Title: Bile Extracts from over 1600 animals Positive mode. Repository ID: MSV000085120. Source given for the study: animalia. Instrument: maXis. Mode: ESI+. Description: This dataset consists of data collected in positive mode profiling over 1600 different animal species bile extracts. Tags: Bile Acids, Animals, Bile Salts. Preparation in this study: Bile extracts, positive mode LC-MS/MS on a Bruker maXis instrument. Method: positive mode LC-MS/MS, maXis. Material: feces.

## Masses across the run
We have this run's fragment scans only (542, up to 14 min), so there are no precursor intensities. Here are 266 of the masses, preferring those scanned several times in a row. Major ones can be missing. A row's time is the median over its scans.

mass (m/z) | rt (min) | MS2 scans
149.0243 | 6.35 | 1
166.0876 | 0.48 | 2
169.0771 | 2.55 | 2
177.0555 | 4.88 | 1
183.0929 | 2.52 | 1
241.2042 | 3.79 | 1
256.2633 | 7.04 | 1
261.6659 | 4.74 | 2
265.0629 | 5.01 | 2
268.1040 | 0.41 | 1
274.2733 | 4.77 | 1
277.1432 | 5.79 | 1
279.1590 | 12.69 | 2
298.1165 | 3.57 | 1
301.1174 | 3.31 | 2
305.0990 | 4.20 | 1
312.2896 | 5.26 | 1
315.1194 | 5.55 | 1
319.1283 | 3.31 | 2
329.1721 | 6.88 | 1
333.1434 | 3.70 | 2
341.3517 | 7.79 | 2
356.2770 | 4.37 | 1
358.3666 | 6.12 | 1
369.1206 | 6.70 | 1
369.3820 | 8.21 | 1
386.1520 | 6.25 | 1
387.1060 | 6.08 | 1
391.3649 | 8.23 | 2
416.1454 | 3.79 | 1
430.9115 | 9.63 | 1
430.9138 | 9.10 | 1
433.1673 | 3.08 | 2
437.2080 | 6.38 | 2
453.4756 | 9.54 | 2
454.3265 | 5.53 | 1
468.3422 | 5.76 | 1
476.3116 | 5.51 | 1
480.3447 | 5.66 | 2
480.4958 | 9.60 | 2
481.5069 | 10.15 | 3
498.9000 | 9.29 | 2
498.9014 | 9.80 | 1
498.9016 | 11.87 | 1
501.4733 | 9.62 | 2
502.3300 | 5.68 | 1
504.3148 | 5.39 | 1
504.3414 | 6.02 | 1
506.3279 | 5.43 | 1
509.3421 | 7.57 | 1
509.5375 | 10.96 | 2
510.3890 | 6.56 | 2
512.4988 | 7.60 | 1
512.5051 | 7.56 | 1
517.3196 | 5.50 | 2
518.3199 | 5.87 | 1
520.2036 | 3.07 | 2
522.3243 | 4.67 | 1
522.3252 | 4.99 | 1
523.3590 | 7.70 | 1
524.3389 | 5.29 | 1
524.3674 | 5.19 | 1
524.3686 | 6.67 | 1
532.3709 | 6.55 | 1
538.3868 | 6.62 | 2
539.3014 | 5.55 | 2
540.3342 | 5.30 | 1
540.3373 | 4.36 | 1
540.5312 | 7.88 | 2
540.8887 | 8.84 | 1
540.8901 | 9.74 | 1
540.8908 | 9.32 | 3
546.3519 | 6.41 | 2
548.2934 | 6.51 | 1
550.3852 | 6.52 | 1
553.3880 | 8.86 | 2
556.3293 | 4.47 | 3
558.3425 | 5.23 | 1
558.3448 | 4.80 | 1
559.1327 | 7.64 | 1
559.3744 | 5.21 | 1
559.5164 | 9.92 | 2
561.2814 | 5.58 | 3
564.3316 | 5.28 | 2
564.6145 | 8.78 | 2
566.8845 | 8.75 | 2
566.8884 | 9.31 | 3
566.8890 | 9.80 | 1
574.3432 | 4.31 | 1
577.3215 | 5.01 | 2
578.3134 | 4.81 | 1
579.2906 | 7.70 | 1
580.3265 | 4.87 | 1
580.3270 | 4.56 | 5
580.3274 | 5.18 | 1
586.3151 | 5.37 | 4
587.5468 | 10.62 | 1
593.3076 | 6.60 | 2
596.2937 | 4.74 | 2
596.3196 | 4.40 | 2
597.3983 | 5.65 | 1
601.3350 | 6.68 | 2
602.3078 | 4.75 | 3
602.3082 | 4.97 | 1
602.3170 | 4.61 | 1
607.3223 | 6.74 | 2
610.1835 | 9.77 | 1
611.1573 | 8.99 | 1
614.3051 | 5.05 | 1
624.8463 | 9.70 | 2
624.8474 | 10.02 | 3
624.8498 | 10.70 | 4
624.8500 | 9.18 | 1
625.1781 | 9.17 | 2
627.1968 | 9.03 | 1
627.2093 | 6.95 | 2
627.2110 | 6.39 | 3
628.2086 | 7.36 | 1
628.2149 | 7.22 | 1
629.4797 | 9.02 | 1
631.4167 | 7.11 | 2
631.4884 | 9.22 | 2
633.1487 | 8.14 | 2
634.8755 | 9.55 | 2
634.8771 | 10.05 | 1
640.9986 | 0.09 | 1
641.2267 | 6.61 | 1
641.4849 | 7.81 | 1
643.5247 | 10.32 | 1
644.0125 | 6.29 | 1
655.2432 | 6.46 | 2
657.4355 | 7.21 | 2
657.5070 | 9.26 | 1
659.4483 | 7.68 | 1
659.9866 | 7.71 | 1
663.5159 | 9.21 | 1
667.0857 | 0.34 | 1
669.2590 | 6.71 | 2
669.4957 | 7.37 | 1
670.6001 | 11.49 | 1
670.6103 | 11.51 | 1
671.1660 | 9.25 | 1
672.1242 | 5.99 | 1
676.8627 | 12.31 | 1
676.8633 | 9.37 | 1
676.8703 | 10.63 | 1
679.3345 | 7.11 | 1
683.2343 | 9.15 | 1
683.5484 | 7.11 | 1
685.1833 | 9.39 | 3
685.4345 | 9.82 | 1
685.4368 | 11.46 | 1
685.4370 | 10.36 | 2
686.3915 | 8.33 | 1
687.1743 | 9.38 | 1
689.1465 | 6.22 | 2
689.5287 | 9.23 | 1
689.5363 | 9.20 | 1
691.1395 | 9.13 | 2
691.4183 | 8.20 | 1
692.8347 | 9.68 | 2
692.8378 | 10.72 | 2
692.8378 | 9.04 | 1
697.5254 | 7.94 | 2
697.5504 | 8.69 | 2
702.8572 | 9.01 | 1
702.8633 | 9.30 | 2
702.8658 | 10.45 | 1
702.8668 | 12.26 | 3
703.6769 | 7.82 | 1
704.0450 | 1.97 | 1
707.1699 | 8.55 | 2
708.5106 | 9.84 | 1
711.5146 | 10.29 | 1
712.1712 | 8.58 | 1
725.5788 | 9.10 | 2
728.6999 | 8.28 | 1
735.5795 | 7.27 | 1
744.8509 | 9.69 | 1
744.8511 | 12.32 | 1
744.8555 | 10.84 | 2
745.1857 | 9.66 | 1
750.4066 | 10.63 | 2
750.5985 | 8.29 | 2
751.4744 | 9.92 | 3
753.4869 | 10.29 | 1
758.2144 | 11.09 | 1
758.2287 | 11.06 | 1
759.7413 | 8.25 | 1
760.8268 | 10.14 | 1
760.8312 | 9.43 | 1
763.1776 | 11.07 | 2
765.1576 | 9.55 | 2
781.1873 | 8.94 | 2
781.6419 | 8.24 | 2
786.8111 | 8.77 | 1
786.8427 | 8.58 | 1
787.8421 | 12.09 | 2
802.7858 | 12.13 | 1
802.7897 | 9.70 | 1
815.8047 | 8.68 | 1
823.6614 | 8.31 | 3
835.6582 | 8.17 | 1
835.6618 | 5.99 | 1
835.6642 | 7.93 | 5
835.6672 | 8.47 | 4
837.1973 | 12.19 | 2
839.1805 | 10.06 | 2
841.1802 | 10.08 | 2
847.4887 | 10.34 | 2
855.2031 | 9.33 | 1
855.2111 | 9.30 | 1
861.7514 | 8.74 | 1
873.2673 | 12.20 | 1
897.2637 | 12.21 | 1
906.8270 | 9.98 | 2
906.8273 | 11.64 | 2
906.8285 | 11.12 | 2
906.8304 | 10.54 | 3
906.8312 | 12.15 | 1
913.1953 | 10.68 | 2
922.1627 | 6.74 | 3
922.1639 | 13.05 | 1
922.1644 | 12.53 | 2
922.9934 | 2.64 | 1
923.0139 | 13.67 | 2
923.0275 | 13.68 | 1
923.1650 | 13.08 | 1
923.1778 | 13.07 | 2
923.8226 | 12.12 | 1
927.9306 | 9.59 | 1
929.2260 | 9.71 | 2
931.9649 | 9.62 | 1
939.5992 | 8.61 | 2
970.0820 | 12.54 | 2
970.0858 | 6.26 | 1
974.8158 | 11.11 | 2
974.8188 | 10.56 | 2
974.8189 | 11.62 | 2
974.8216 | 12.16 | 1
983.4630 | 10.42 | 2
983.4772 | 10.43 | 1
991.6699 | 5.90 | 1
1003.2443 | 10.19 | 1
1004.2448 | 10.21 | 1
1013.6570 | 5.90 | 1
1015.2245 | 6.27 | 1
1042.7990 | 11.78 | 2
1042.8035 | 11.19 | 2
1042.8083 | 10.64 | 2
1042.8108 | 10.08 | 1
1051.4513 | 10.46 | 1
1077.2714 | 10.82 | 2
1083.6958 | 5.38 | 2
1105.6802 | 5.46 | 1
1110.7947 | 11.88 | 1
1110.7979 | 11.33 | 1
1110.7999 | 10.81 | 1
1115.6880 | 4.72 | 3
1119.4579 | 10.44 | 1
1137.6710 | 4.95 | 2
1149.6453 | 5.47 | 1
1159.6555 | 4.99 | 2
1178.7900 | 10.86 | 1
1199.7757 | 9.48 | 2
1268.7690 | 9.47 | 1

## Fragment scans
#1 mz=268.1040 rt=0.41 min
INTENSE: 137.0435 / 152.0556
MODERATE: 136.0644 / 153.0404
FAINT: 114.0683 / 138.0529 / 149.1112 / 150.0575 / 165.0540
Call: Tentatively Adenosine, Nc1ncnc2c1ncn2C1OC(CO)C(O)C1O (C10H13N5O4, [M+H]+).
Assigned peaks: 153.0404 C5H5N4O2+; 152.0556 C5H6N5O+
Possible structures for C10H13N5O4 [M+H]+ (probability): Adenosine, Nc1ncnc2c1ncn2C1OC(CO)C(O)C1O (0.63); 2'-Deoxyguanosine, N=c1nc(O)c2ncn(C3CC(O)C(CO)O3)c2[nH]1 (0.03); not listed (0.34)

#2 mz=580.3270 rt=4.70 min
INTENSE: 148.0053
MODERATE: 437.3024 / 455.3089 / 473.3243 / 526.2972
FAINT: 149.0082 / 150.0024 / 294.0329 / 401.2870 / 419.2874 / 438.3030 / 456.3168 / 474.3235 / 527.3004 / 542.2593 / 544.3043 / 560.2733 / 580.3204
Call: Level 3: related to the [M+Na]+ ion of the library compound, CC(CCC(=O)NCCS(=O)(=O)O)C1C(O)CC2C3C(O)CC4CC(O)CCC4(C)C3CCC21C, with +C3H6 (+42.0470 Da). So [M+Na]+ of C29H51NO7S. Treat the relationship as a lead only.
Assigned peaks: 580.3204 precursor; 456.3168 C25H46NO4S+; 455.3089 C27H44NaO4+; 150.0024 C3H4NO6+; 148.0053 C4H6NO3S+

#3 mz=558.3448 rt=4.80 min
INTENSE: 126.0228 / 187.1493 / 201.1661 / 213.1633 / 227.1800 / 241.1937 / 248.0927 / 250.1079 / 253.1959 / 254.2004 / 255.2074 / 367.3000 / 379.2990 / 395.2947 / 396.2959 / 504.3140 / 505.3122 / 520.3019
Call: [M+H]+ of C29H51NO7S; a weak lead is CC(CCCC(C)C1CCC2C3C(O)CC4CC(O)CCC4(C)C3CC(O)C12C)C(=O)NCCS(=O)(=O)O or something close to it.
Assigned peaks: 504.3140 C29H46NO4S+ loss of 3 H2O; 250.1079 C13H16NO4+; 241.1937 C18H25+; 227.1800 C17H23+; 213.1633 C16H21+; 201.1661 C12H25S+; 187.1493 C14H19+; 126.0228 C2H8NO3S+
Possible structures for C29H51NO7S [M+H]+ (probability): CC(CCCC(C)C1CCC2C3C(O)CC4CC(O)CCC4(C)C3CC(O)C12C)C(=O)NCCS(=O)(=O)O (0.14); CC(CCCC(C)C1C(O)CC2C3C(O)CC4CC(O)CCC4(C)C3CCC21C)C(=O)NCCS(=O)(=O)O (in silico) (0.07); CC(CCCC(C)C1CCC2C3C(O)CC4CC(O)CC(O)C4(C)C3CCC12C)C(=O)NCCS(=O)(=O)O (0.04); not listed (0.75)

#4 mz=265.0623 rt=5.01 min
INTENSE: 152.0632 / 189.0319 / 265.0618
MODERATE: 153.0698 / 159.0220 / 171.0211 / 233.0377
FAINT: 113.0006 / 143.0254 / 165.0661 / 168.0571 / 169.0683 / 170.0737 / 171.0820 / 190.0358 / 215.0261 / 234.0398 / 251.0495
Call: Likely methyl diphenyl phosphate, COP(=O)(Oc1ccccc1)Oc1ccccc1 (C13H13O4P, [M+H]+).
Assigned peaks: 265.0618 precursor; 233.0377 C12H10O3P+ loss of CH4O; 189.0319 C7H10O4P+ loss of C6H4; 171.0211 C7H8O3P+ loss of C6H6O; 153.0698 C12H9+; 113.0006 CH6O4P+
Possible structures for C13H13O4P [M+H]+ (probability): methyl diphenyl phosphate, COP(=O)(Oc1ccccc1)Oc1ccccc1 (0.70); not listed (0.30)

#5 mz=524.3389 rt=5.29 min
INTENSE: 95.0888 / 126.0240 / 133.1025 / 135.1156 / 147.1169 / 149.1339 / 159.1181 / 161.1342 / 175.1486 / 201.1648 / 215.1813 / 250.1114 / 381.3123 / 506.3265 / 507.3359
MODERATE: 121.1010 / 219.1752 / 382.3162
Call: [M+H-H2O]+ of C29H51NO6S; a weak lead is 3alpha,7alpha-dihydroxy-5beta-cholestan-26-oyl taurine, CC(CCCC(C)C1CCC2C3C(O)CC4CC(O)CCC4(C)C3CCC12C)C(=O)NCCS(=O)(=O)O or something close to it.
Assigned peaks: 506.3265 C29H48NO4S+ loss of H2O; 381.3123 C27H41O+; 250.1114 C10H20NO4S+; 219.1752 C15H23O+; 215.1813 C13H27S+; 175.1486 C13H19+; 161.1342 C9H21S+; 159.1181 C12H15+; 147.1169 C11H15+; 135.1156 C10H15+; 133.1025 C10H13+; 121.1010 C9H13+
Possible structures for C29H51NO6S [M+H-H2O]+ (probability): 3alpha,7alpha-dihydroxy-5beta-cholestan-26-oyl taurine, CC(CCCC(C)C1CCC2C3C(O)CC4CC(O)CCC4(C)C3CCC12C)C(=O)NCCS(=O)(=O)O (0.41); not listed (0.59)

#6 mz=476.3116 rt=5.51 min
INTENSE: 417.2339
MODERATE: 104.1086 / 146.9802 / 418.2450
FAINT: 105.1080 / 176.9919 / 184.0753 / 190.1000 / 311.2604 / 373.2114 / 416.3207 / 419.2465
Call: Likely the lipid LPC O-14:0 (C22H48NO6P, [M+Na]+).
Assigned peaks: 417.2339 C19H39NaO6P+ loss of C3H9N; 373.2114 C17H35NaO5P+; 146.9802 C2H5NaO4P+

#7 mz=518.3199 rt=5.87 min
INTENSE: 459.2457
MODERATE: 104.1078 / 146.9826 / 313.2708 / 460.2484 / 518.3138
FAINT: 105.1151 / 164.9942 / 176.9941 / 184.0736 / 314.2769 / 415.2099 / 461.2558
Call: [M+Na]+ of LPC 16:0, C24H50NO7P.
Assigned peaks: 459.2457 C21H41NaO7P+ loss of C3H9N; 313.2708 C19H37O3+; 104.1078 C5H14NO+

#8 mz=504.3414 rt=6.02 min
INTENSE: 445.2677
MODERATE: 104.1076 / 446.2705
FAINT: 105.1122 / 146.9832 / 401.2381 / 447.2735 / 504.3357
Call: A weak lead: LPC O-16:0, C24H52NO6P, [M+Na]+.
Assigned peaks: 504.3357 precursor; 445.2677 C21H43NaO6P+ loss of C3H9N; 146.9832 C4H4O4P+; 104.1076 C5H14NO+

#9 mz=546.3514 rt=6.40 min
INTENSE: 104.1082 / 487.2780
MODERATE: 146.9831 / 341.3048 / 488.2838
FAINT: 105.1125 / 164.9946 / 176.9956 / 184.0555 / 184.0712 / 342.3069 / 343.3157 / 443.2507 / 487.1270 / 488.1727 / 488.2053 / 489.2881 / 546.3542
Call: C26H54NO7P, seen as [M+Na]+: LPC 18:0. Branching and the place of the chain on the backbone are not determined.
Assigned peaks: 546.3542 precursor; 487.2780 C23H45NaO7P+ loss of C3H9N; 443.2507 C21H41NaO6P+; 341.3048 C21H41O3+; 104.1082 C5H14NO+

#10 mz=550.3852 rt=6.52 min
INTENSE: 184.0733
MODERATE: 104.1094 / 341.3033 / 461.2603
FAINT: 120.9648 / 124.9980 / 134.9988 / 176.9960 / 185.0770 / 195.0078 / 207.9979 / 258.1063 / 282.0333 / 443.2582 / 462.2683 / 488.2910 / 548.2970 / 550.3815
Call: [M+H]+ of LPC 20:1, C28H56NO7P.
Assigned peaks: 550.3815 precursor; 341.3033 C21H41O3+; 184.0733 C5H15NO4P+; 176.9960 C5H6O5P+

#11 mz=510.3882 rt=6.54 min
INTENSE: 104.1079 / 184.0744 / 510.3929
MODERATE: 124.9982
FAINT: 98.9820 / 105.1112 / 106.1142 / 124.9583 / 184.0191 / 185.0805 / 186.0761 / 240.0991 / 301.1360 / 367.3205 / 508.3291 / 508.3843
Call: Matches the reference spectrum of LPC O-18:0: C26H56NO6P, ion [M+H]+.
Assigned peaks: 510.3929 precursor; 240.0991 C8H19NO5P+; 124.9982 C2H6O4P+; 104.1079 C5H14NO+

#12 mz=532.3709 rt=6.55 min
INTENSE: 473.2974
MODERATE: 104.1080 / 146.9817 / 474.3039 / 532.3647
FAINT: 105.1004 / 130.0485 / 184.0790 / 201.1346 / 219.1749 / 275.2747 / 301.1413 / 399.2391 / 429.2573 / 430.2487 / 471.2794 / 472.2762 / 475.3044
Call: Comes out with scan 11, and the two masses fit one molecule, C26H56NO6P, as [M+H]+ there and [M+Na]+ here. Likely the lipid PC O-18:0 (C26H56NO6P, [M+Na]+).
Assigned peaks: 473.2974 C23H47NaO6P+ loss of C3H9N; 146.9817 C2H5NaO4P+; 104.1080 C5H14NO+

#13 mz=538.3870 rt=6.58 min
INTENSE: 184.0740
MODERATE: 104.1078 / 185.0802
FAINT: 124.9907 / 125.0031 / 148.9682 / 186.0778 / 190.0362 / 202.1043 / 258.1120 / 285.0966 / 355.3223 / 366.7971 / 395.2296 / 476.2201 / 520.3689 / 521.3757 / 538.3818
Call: Lipid: LPC 19:0 (C27H56NO7P, [M+H]+). The spectrum gives chain length, not branching or attachment site.
Assigned peaks: 538.3818 precursor; 355.3223 C22H43O3+; 104.1078 C5H14NO+

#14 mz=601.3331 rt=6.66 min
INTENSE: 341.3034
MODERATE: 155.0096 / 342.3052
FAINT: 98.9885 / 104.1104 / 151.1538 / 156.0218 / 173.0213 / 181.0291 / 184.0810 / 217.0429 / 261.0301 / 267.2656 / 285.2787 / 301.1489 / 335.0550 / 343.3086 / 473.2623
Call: Likely the lipid LPI 18:0 (C27H53O12P, [M+H]+).
Assigned peaks: 341.3034 C21H41O3+; 155.0096 C3H8O5P+

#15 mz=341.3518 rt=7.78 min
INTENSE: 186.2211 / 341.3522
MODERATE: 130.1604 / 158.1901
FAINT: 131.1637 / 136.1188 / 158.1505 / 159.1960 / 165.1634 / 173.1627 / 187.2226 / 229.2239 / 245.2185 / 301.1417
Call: [M+H]+ of C21H44N2O; probably 1-dodecyl-3-octylurea, CCCCCCCCCCCCNC(=O)NCCCCCCCC or a near isomer. Class: Organic carbonic acids and derivatives.
Assigned peaks: 341.3522 precursor; 186.2211 C12H28N+; 158.1901 C10H24N+; 130.1604 C8H20N+

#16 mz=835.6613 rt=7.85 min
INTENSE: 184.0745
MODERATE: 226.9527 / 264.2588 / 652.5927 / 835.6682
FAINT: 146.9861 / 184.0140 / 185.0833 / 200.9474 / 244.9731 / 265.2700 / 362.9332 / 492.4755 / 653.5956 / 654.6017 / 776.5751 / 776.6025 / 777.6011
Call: C49H92N2O6P+; most likely C49H91N2O6P as [M+H]+. No structure assigned.
Assigned peaks: 835.6682 precursor; 492.4755 C32H62NO2+; 184.0140 C7H7NO3P+

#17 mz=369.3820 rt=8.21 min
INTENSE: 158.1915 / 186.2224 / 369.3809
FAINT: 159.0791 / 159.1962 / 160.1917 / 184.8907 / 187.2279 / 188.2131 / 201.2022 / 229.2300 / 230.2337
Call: [M+H]+ of C23H48N2O; probably 1-decyl-3-dodecylurea, CCCCCCCCCCCCNC(=O)NCCCCCCCCCC or a near isomer. Class: Organic carbonic acids and derivatives.
Assigned peaks: 369.3809 precursor; 186.2224 C12H28N+; 158.1915 C10H24N+

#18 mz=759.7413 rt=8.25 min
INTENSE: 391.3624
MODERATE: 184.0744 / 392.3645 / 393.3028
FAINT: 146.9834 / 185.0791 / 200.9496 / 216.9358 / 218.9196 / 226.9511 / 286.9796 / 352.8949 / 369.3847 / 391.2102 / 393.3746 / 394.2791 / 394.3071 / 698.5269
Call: Appears at about the same time as scan 17, and the two masses fit one molecule, C23H48N2O, as [M+H]+ there and [2M+Na]+ here. [2M+Na]+ of C23H48N2O; probably 1-decyl-3-dodecylurea, CCCCCCCCCCCCNC(=O)NCCCCCCCCCC or a near isomer. Class: Organic carbonic acids and derivatives. This ion alone may not settle the call.
Assigned peaks: 391.3624 C23H48N2NaO+; 369.3847 C23H49N2O+

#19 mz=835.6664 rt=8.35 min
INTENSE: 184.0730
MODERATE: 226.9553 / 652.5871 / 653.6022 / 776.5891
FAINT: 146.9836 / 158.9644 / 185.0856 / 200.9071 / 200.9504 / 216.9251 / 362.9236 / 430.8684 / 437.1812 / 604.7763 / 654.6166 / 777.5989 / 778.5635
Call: Likely the lipid SM 44:5;O2 (C49H91N2O6P, [M+H]+).
Assigned peaks: 776.5891 C46H83NO6P+ loss of C3H9N; 654.6166 C44H80NO2+; 184.0730 C5H15NO4P+; 146.9836 C4H4O4P+

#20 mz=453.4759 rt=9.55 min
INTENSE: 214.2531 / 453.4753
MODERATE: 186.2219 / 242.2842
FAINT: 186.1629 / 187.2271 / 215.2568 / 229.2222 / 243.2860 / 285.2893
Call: [M+H]+ of C29H60N2O; probably 1-dodecyl-3-hexadecylurea, CCCCCCCCCCCCCCCCNC(=O)NCCCCCCCCCCCC or a near isomer. Class: Organic carbonic acids and derivatives.
Assigned peaks: 453.4753 precursor; 242.2842 C16H36N+; 214.2531 C14H32N+; 186.2219 C12H28N+

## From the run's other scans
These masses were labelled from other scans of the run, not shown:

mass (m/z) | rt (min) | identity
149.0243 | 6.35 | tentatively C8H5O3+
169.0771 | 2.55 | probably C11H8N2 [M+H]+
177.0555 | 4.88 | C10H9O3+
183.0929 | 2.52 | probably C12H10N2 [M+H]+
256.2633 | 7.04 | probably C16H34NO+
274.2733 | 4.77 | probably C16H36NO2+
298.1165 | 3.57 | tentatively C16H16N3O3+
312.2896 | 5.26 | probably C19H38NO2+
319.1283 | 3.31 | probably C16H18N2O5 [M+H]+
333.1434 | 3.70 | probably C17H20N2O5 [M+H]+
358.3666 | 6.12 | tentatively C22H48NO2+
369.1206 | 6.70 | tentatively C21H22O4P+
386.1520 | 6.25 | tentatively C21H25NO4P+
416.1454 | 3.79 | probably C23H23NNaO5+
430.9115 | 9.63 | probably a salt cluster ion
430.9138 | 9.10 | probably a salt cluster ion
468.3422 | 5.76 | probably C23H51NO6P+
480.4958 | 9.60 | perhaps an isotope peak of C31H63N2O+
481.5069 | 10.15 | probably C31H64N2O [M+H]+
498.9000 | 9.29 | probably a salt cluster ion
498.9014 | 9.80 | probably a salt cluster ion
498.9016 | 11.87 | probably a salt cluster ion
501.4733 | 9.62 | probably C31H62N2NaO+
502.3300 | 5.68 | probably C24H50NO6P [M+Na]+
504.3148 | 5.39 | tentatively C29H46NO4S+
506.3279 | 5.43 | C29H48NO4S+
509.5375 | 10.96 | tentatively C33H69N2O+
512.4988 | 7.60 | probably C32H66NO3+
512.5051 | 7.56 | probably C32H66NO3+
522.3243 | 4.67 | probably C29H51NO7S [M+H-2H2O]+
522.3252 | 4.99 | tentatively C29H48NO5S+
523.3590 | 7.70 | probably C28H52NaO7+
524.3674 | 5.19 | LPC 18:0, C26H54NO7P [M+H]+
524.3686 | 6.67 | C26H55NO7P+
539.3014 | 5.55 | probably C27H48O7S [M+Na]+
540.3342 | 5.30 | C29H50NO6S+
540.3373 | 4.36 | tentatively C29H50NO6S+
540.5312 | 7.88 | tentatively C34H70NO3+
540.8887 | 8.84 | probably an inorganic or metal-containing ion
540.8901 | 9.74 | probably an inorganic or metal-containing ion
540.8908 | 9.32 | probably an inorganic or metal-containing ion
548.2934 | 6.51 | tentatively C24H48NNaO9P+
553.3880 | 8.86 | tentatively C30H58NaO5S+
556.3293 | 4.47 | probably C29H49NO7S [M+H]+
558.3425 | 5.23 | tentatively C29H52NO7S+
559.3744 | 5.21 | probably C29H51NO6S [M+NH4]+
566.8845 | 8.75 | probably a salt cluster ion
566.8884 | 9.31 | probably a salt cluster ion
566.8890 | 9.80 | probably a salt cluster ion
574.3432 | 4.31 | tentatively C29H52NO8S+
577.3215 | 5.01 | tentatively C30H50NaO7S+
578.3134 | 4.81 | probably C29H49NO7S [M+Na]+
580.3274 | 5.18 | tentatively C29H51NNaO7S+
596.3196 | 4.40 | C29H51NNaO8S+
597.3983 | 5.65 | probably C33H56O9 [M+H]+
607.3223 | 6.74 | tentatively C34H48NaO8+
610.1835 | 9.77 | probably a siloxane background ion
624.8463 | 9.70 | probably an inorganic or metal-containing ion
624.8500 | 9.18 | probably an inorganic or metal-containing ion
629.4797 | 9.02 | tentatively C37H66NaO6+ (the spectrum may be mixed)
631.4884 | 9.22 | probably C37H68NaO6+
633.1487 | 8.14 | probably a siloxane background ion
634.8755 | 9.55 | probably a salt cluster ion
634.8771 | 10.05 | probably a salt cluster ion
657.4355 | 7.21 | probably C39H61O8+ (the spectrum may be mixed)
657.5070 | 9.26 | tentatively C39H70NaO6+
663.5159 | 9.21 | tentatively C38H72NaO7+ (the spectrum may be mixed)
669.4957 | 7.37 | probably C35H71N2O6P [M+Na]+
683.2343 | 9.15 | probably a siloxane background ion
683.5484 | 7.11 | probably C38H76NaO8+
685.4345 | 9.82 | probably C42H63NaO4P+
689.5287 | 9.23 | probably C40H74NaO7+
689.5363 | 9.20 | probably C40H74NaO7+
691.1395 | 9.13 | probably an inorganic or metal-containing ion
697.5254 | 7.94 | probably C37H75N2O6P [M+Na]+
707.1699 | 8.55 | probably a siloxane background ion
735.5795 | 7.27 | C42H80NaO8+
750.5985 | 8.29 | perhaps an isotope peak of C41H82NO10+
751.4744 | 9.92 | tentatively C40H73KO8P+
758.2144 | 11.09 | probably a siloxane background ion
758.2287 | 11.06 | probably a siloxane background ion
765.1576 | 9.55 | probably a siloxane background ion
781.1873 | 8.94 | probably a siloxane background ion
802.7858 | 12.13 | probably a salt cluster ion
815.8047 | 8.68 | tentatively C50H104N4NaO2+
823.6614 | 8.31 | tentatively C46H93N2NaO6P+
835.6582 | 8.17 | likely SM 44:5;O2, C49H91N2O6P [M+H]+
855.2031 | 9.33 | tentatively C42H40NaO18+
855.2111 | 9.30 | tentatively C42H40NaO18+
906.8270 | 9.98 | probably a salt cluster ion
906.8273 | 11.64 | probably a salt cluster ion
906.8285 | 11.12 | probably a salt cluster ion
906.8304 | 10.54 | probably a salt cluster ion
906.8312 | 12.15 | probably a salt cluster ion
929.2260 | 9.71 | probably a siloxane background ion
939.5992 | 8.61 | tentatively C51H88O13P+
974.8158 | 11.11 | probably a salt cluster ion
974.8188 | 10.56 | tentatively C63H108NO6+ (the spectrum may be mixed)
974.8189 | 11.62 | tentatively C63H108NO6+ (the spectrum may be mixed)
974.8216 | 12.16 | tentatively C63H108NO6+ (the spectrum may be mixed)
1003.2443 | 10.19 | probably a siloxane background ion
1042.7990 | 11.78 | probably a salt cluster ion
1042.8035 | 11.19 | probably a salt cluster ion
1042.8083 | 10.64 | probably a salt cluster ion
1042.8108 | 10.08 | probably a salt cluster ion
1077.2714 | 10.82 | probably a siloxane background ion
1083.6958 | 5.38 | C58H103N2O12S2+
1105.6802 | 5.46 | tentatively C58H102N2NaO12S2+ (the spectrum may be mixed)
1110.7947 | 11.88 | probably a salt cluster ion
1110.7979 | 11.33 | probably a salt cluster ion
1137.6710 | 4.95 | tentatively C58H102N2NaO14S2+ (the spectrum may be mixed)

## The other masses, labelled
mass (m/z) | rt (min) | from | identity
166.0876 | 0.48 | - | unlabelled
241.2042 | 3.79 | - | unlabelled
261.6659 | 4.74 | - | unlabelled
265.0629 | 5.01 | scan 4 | likely methyl diphenyl phosphate, C13H13O4P [M+H]+, usually a lab contaminant
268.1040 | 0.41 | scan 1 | tentatively Adenosine, C10H13N5O4 [M+H]+
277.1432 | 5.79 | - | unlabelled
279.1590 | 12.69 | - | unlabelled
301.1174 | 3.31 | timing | probably [M+H-H2O]+ of the molecule that gives 319.1283 (C16H18N2O5)
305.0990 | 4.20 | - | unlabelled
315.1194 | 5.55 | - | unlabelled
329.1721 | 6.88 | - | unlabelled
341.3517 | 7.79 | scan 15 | likely 1-dodecyl-3-octylurea or an isomer, C21H44N2O [M+H]+, usually a lab contaminant
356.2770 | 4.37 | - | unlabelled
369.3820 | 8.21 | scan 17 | likely 1-decyl-3-dodecylurea or an isomer, C23H48N2O [M+H]+, usually a lab contaminant
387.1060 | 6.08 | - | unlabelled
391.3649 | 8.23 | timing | probably [M+Na]+ of the molecule that gives 369.3820 (likely 1-decyl-3-dodecylurea or an isomer), usually a lab contaminant
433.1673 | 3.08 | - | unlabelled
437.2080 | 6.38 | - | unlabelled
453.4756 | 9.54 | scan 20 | likely 1-dodecyl-3-hexadecylurea or an isomer, C29H60N2O [M+H]+, usually a lab contaminant
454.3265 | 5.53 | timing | probably [M+H]+ of the molecule that gives 476.3116 (likely LPC O-14:0)
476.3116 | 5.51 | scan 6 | likely LPC O-14:0, C22H48NO6P [M+Na]+
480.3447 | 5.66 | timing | probably [M+H]+ of the molecule that gives 502.3300 (C24H50NO6P)
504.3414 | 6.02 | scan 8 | tentatively LPC O-16:0, C24H52NO6P [M+Na]+
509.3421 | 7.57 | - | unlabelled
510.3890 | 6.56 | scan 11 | putatively LPC O-18:0, C26H56NO6P [M+H]+
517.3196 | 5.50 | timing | probably [M+H]+ of the molecule that gives 539.3014 (C27H48O7S)
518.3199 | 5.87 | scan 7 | LPC 16:0, C24H50NO7P [M+Na]+
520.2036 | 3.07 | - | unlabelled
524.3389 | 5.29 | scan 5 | tentatively 3alpha,7alpha-dihydroxy-5beta-cholestan-26-oyl taurine or an isomer, C29H51NO6S [M+H-H2O]+
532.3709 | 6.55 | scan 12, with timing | probably [M+Na]+ of the molecule that gives 510.3890 (putatively LPC O-18:0)
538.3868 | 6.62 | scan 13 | LPC 19:0, C27H56NO7P [M+H]+
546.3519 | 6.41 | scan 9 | putatively LPC 18:0, C26H54NO7P [M+Na]+
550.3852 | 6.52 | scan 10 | LPC 20:1, C28H56NO7P [M+H]+
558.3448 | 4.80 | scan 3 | tentatively CC(CCCC(C)C1CCC2C3C(O)CC4CC(O)CCC4(C)C3CC(O)C12C)C(=O)NCCS(=O)(=O)O or an isomer, C29H51NO7S [M+H]+
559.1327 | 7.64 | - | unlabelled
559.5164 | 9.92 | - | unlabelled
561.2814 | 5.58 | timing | probably [M+2Na-H]+ of the molecule that gives 539.3014 (C27H48O7S)
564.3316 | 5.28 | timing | probably [M+Na]+ of the molecule that gives 559.3744 (C29H51NO6S)
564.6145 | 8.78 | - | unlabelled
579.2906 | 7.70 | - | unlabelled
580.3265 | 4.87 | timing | probably [M+Na]+ of the molecule that gives 558.3448 (C29H51NO7S)
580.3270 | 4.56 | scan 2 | probably C29H51NO7S [M+Na]+
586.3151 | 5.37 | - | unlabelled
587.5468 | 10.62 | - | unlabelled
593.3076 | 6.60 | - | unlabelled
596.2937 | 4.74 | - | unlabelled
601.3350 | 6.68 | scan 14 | likely LPI 18:0, C27H53O12P [M+H]+
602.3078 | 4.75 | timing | probably [M+2Na-H]+ of the molecule that gives 558.3448 (C29H51NO7S)
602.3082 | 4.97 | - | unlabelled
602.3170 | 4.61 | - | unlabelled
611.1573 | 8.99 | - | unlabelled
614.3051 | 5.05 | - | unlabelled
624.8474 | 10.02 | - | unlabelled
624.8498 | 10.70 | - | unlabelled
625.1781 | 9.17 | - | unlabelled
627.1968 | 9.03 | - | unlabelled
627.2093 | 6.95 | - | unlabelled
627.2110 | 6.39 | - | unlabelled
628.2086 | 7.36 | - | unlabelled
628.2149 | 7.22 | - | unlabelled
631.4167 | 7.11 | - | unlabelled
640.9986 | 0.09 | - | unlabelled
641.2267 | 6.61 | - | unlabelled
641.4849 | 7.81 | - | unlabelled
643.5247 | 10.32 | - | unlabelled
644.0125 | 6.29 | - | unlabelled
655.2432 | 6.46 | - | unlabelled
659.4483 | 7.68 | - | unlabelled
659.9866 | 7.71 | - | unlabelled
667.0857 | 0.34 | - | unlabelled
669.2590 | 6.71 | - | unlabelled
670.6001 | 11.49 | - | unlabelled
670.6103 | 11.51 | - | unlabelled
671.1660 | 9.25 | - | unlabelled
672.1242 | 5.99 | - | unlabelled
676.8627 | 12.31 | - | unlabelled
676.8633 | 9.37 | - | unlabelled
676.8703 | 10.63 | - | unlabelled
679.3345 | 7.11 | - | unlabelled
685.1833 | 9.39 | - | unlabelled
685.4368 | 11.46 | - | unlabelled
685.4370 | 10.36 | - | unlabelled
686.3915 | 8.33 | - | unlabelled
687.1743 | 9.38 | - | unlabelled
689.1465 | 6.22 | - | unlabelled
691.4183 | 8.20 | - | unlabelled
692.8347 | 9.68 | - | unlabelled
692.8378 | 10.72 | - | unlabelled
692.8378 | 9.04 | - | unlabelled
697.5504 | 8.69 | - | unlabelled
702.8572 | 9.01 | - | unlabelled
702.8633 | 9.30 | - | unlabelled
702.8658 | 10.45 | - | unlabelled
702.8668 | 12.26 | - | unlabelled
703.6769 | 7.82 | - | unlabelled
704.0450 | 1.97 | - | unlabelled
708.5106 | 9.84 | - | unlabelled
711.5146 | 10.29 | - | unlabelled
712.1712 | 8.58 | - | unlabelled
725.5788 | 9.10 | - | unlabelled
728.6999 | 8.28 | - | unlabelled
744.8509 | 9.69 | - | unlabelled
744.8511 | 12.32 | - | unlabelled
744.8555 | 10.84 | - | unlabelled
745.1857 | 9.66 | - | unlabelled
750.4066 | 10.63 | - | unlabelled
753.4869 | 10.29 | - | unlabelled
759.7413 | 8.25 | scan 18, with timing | probably [2M+Na]+ of the molecule that gives 369.3820 (likely 1-decyl-3-dodecylurea or an isomer), usually a lab contaminant
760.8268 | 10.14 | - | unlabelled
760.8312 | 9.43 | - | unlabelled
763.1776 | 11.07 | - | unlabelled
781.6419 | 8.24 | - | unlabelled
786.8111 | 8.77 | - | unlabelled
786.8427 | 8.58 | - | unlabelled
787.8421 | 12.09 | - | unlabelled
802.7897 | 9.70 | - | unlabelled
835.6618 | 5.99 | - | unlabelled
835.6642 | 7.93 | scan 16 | probably C49H91N2O6P [M+H]+
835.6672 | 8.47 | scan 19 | likely SM 44:5;O2, C49H91N2O6P [M+H]+
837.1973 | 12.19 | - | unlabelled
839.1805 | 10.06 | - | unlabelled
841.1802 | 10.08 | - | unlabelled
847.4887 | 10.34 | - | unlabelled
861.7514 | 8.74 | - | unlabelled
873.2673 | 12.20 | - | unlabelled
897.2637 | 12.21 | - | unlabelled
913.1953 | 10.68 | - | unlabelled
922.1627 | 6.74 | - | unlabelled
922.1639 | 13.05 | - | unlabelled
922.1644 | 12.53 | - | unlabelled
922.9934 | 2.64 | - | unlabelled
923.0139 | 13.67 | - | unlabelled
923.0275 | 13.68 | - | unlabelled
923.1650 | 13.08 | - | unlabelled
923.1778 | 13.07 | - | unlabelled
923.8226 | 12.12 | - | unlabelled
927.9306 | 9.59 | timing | probably [2M+Na]+ of the molecule that gives 453.4756 (likely 1-dodecyl-3-hexadecylurea or an isomer), usually a lab contaminant
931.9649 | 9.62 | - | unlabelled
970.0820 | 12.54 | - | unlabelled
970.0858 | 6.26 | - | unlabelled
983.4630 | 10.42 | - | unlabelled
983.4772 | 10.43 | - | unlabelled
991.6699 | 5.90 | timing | probably [2M+H]+ of the molecule that gives 518.3199 (LPC 16:0)
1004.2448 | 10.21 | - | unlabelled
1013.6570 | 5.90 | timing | probably [2M+Na]+ of the molecule that gives 518.3199 (LPC 16:0)
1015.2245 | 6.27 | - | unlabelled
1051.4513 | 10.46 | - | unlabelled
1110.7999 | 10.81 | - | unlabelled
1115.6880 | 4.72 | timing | probably [2M+H]+ of the molecule that gives 558.3448 (C29H51NO7S)
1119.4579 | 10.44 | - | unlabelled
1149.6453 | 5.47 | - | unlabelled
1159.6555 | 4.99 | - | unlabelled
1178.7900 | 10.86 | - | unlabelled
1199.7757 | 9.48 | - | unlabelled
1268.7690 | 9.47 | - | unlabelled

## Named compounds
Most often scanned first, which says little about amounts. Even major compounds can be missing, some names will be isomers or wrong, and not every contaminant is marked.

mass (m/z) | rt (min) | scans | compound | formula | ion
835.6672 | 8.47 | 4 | likely SM 44:5;O2 | C49H91N2O6P | [M+H]+
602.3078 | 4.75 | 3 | tentatively CC(CCCC(C)C1CCC2C3C(O)CC4CC(O)CCC4(C)C3CC(O)C12C)C(=O)NCCS(=O)(=O)O or an isomer | C29H51NO7S | probably [M+2Na-H]+
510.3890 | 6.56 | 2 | putatively LPC O-18:0 | C26H56NO6P | [M+H]+
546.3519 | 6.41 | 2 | putatively LPC 18:0 | C26H54NO7P | [M+Na]+
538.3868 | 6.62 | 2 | LPC 19:0 | C27H56NO7P | [M+H]+
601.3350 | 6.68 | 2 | likely LPI 18:0 | C27H53O12P | [M+H]+
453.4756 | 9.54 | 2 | likely 1-dodecyl-3-hexadecylurea or an isomer, usually a lab contaminant | C29H60N2O | [M+H]+
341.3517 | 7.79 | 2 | likely 1-dodecyl-3-octylurea or an isomer, usually a lab contaminant | C21H44N2O | [M+H]+
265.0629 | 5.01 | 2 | likely methyl diphenyl phosphate, usually a lab contaminant | C13H13O4P | [M+H]+
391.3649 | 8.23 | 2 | likely 1-decyl-3-dodecylurea or an isomer, usually a lab contaminant | C23H48N2O | probably [M+Na]+
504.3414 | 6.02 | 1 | tentatively LPC O-16:0 | C24H52NO6P | [M+Na]+
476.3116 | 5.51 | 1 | likely LPC O-14:0 | C22H48NO6P | [M+Na]+
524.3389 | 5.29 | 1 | tentatively 3alpha,7alpha-dihydroxy-5beta-cholestan-26-oyl taurine or an isomer | C29H51NO6S | [M+H-H2O]+
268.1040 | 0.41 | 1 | tentatively Adenosine | C10H13N5O4 | [M+H]+
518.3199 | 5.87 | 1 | LPC 16:0 | C24H50NO7P | [M+Na]+
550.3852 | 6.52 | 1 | LPC 20:1 | C28H56NO7P | [M+H]+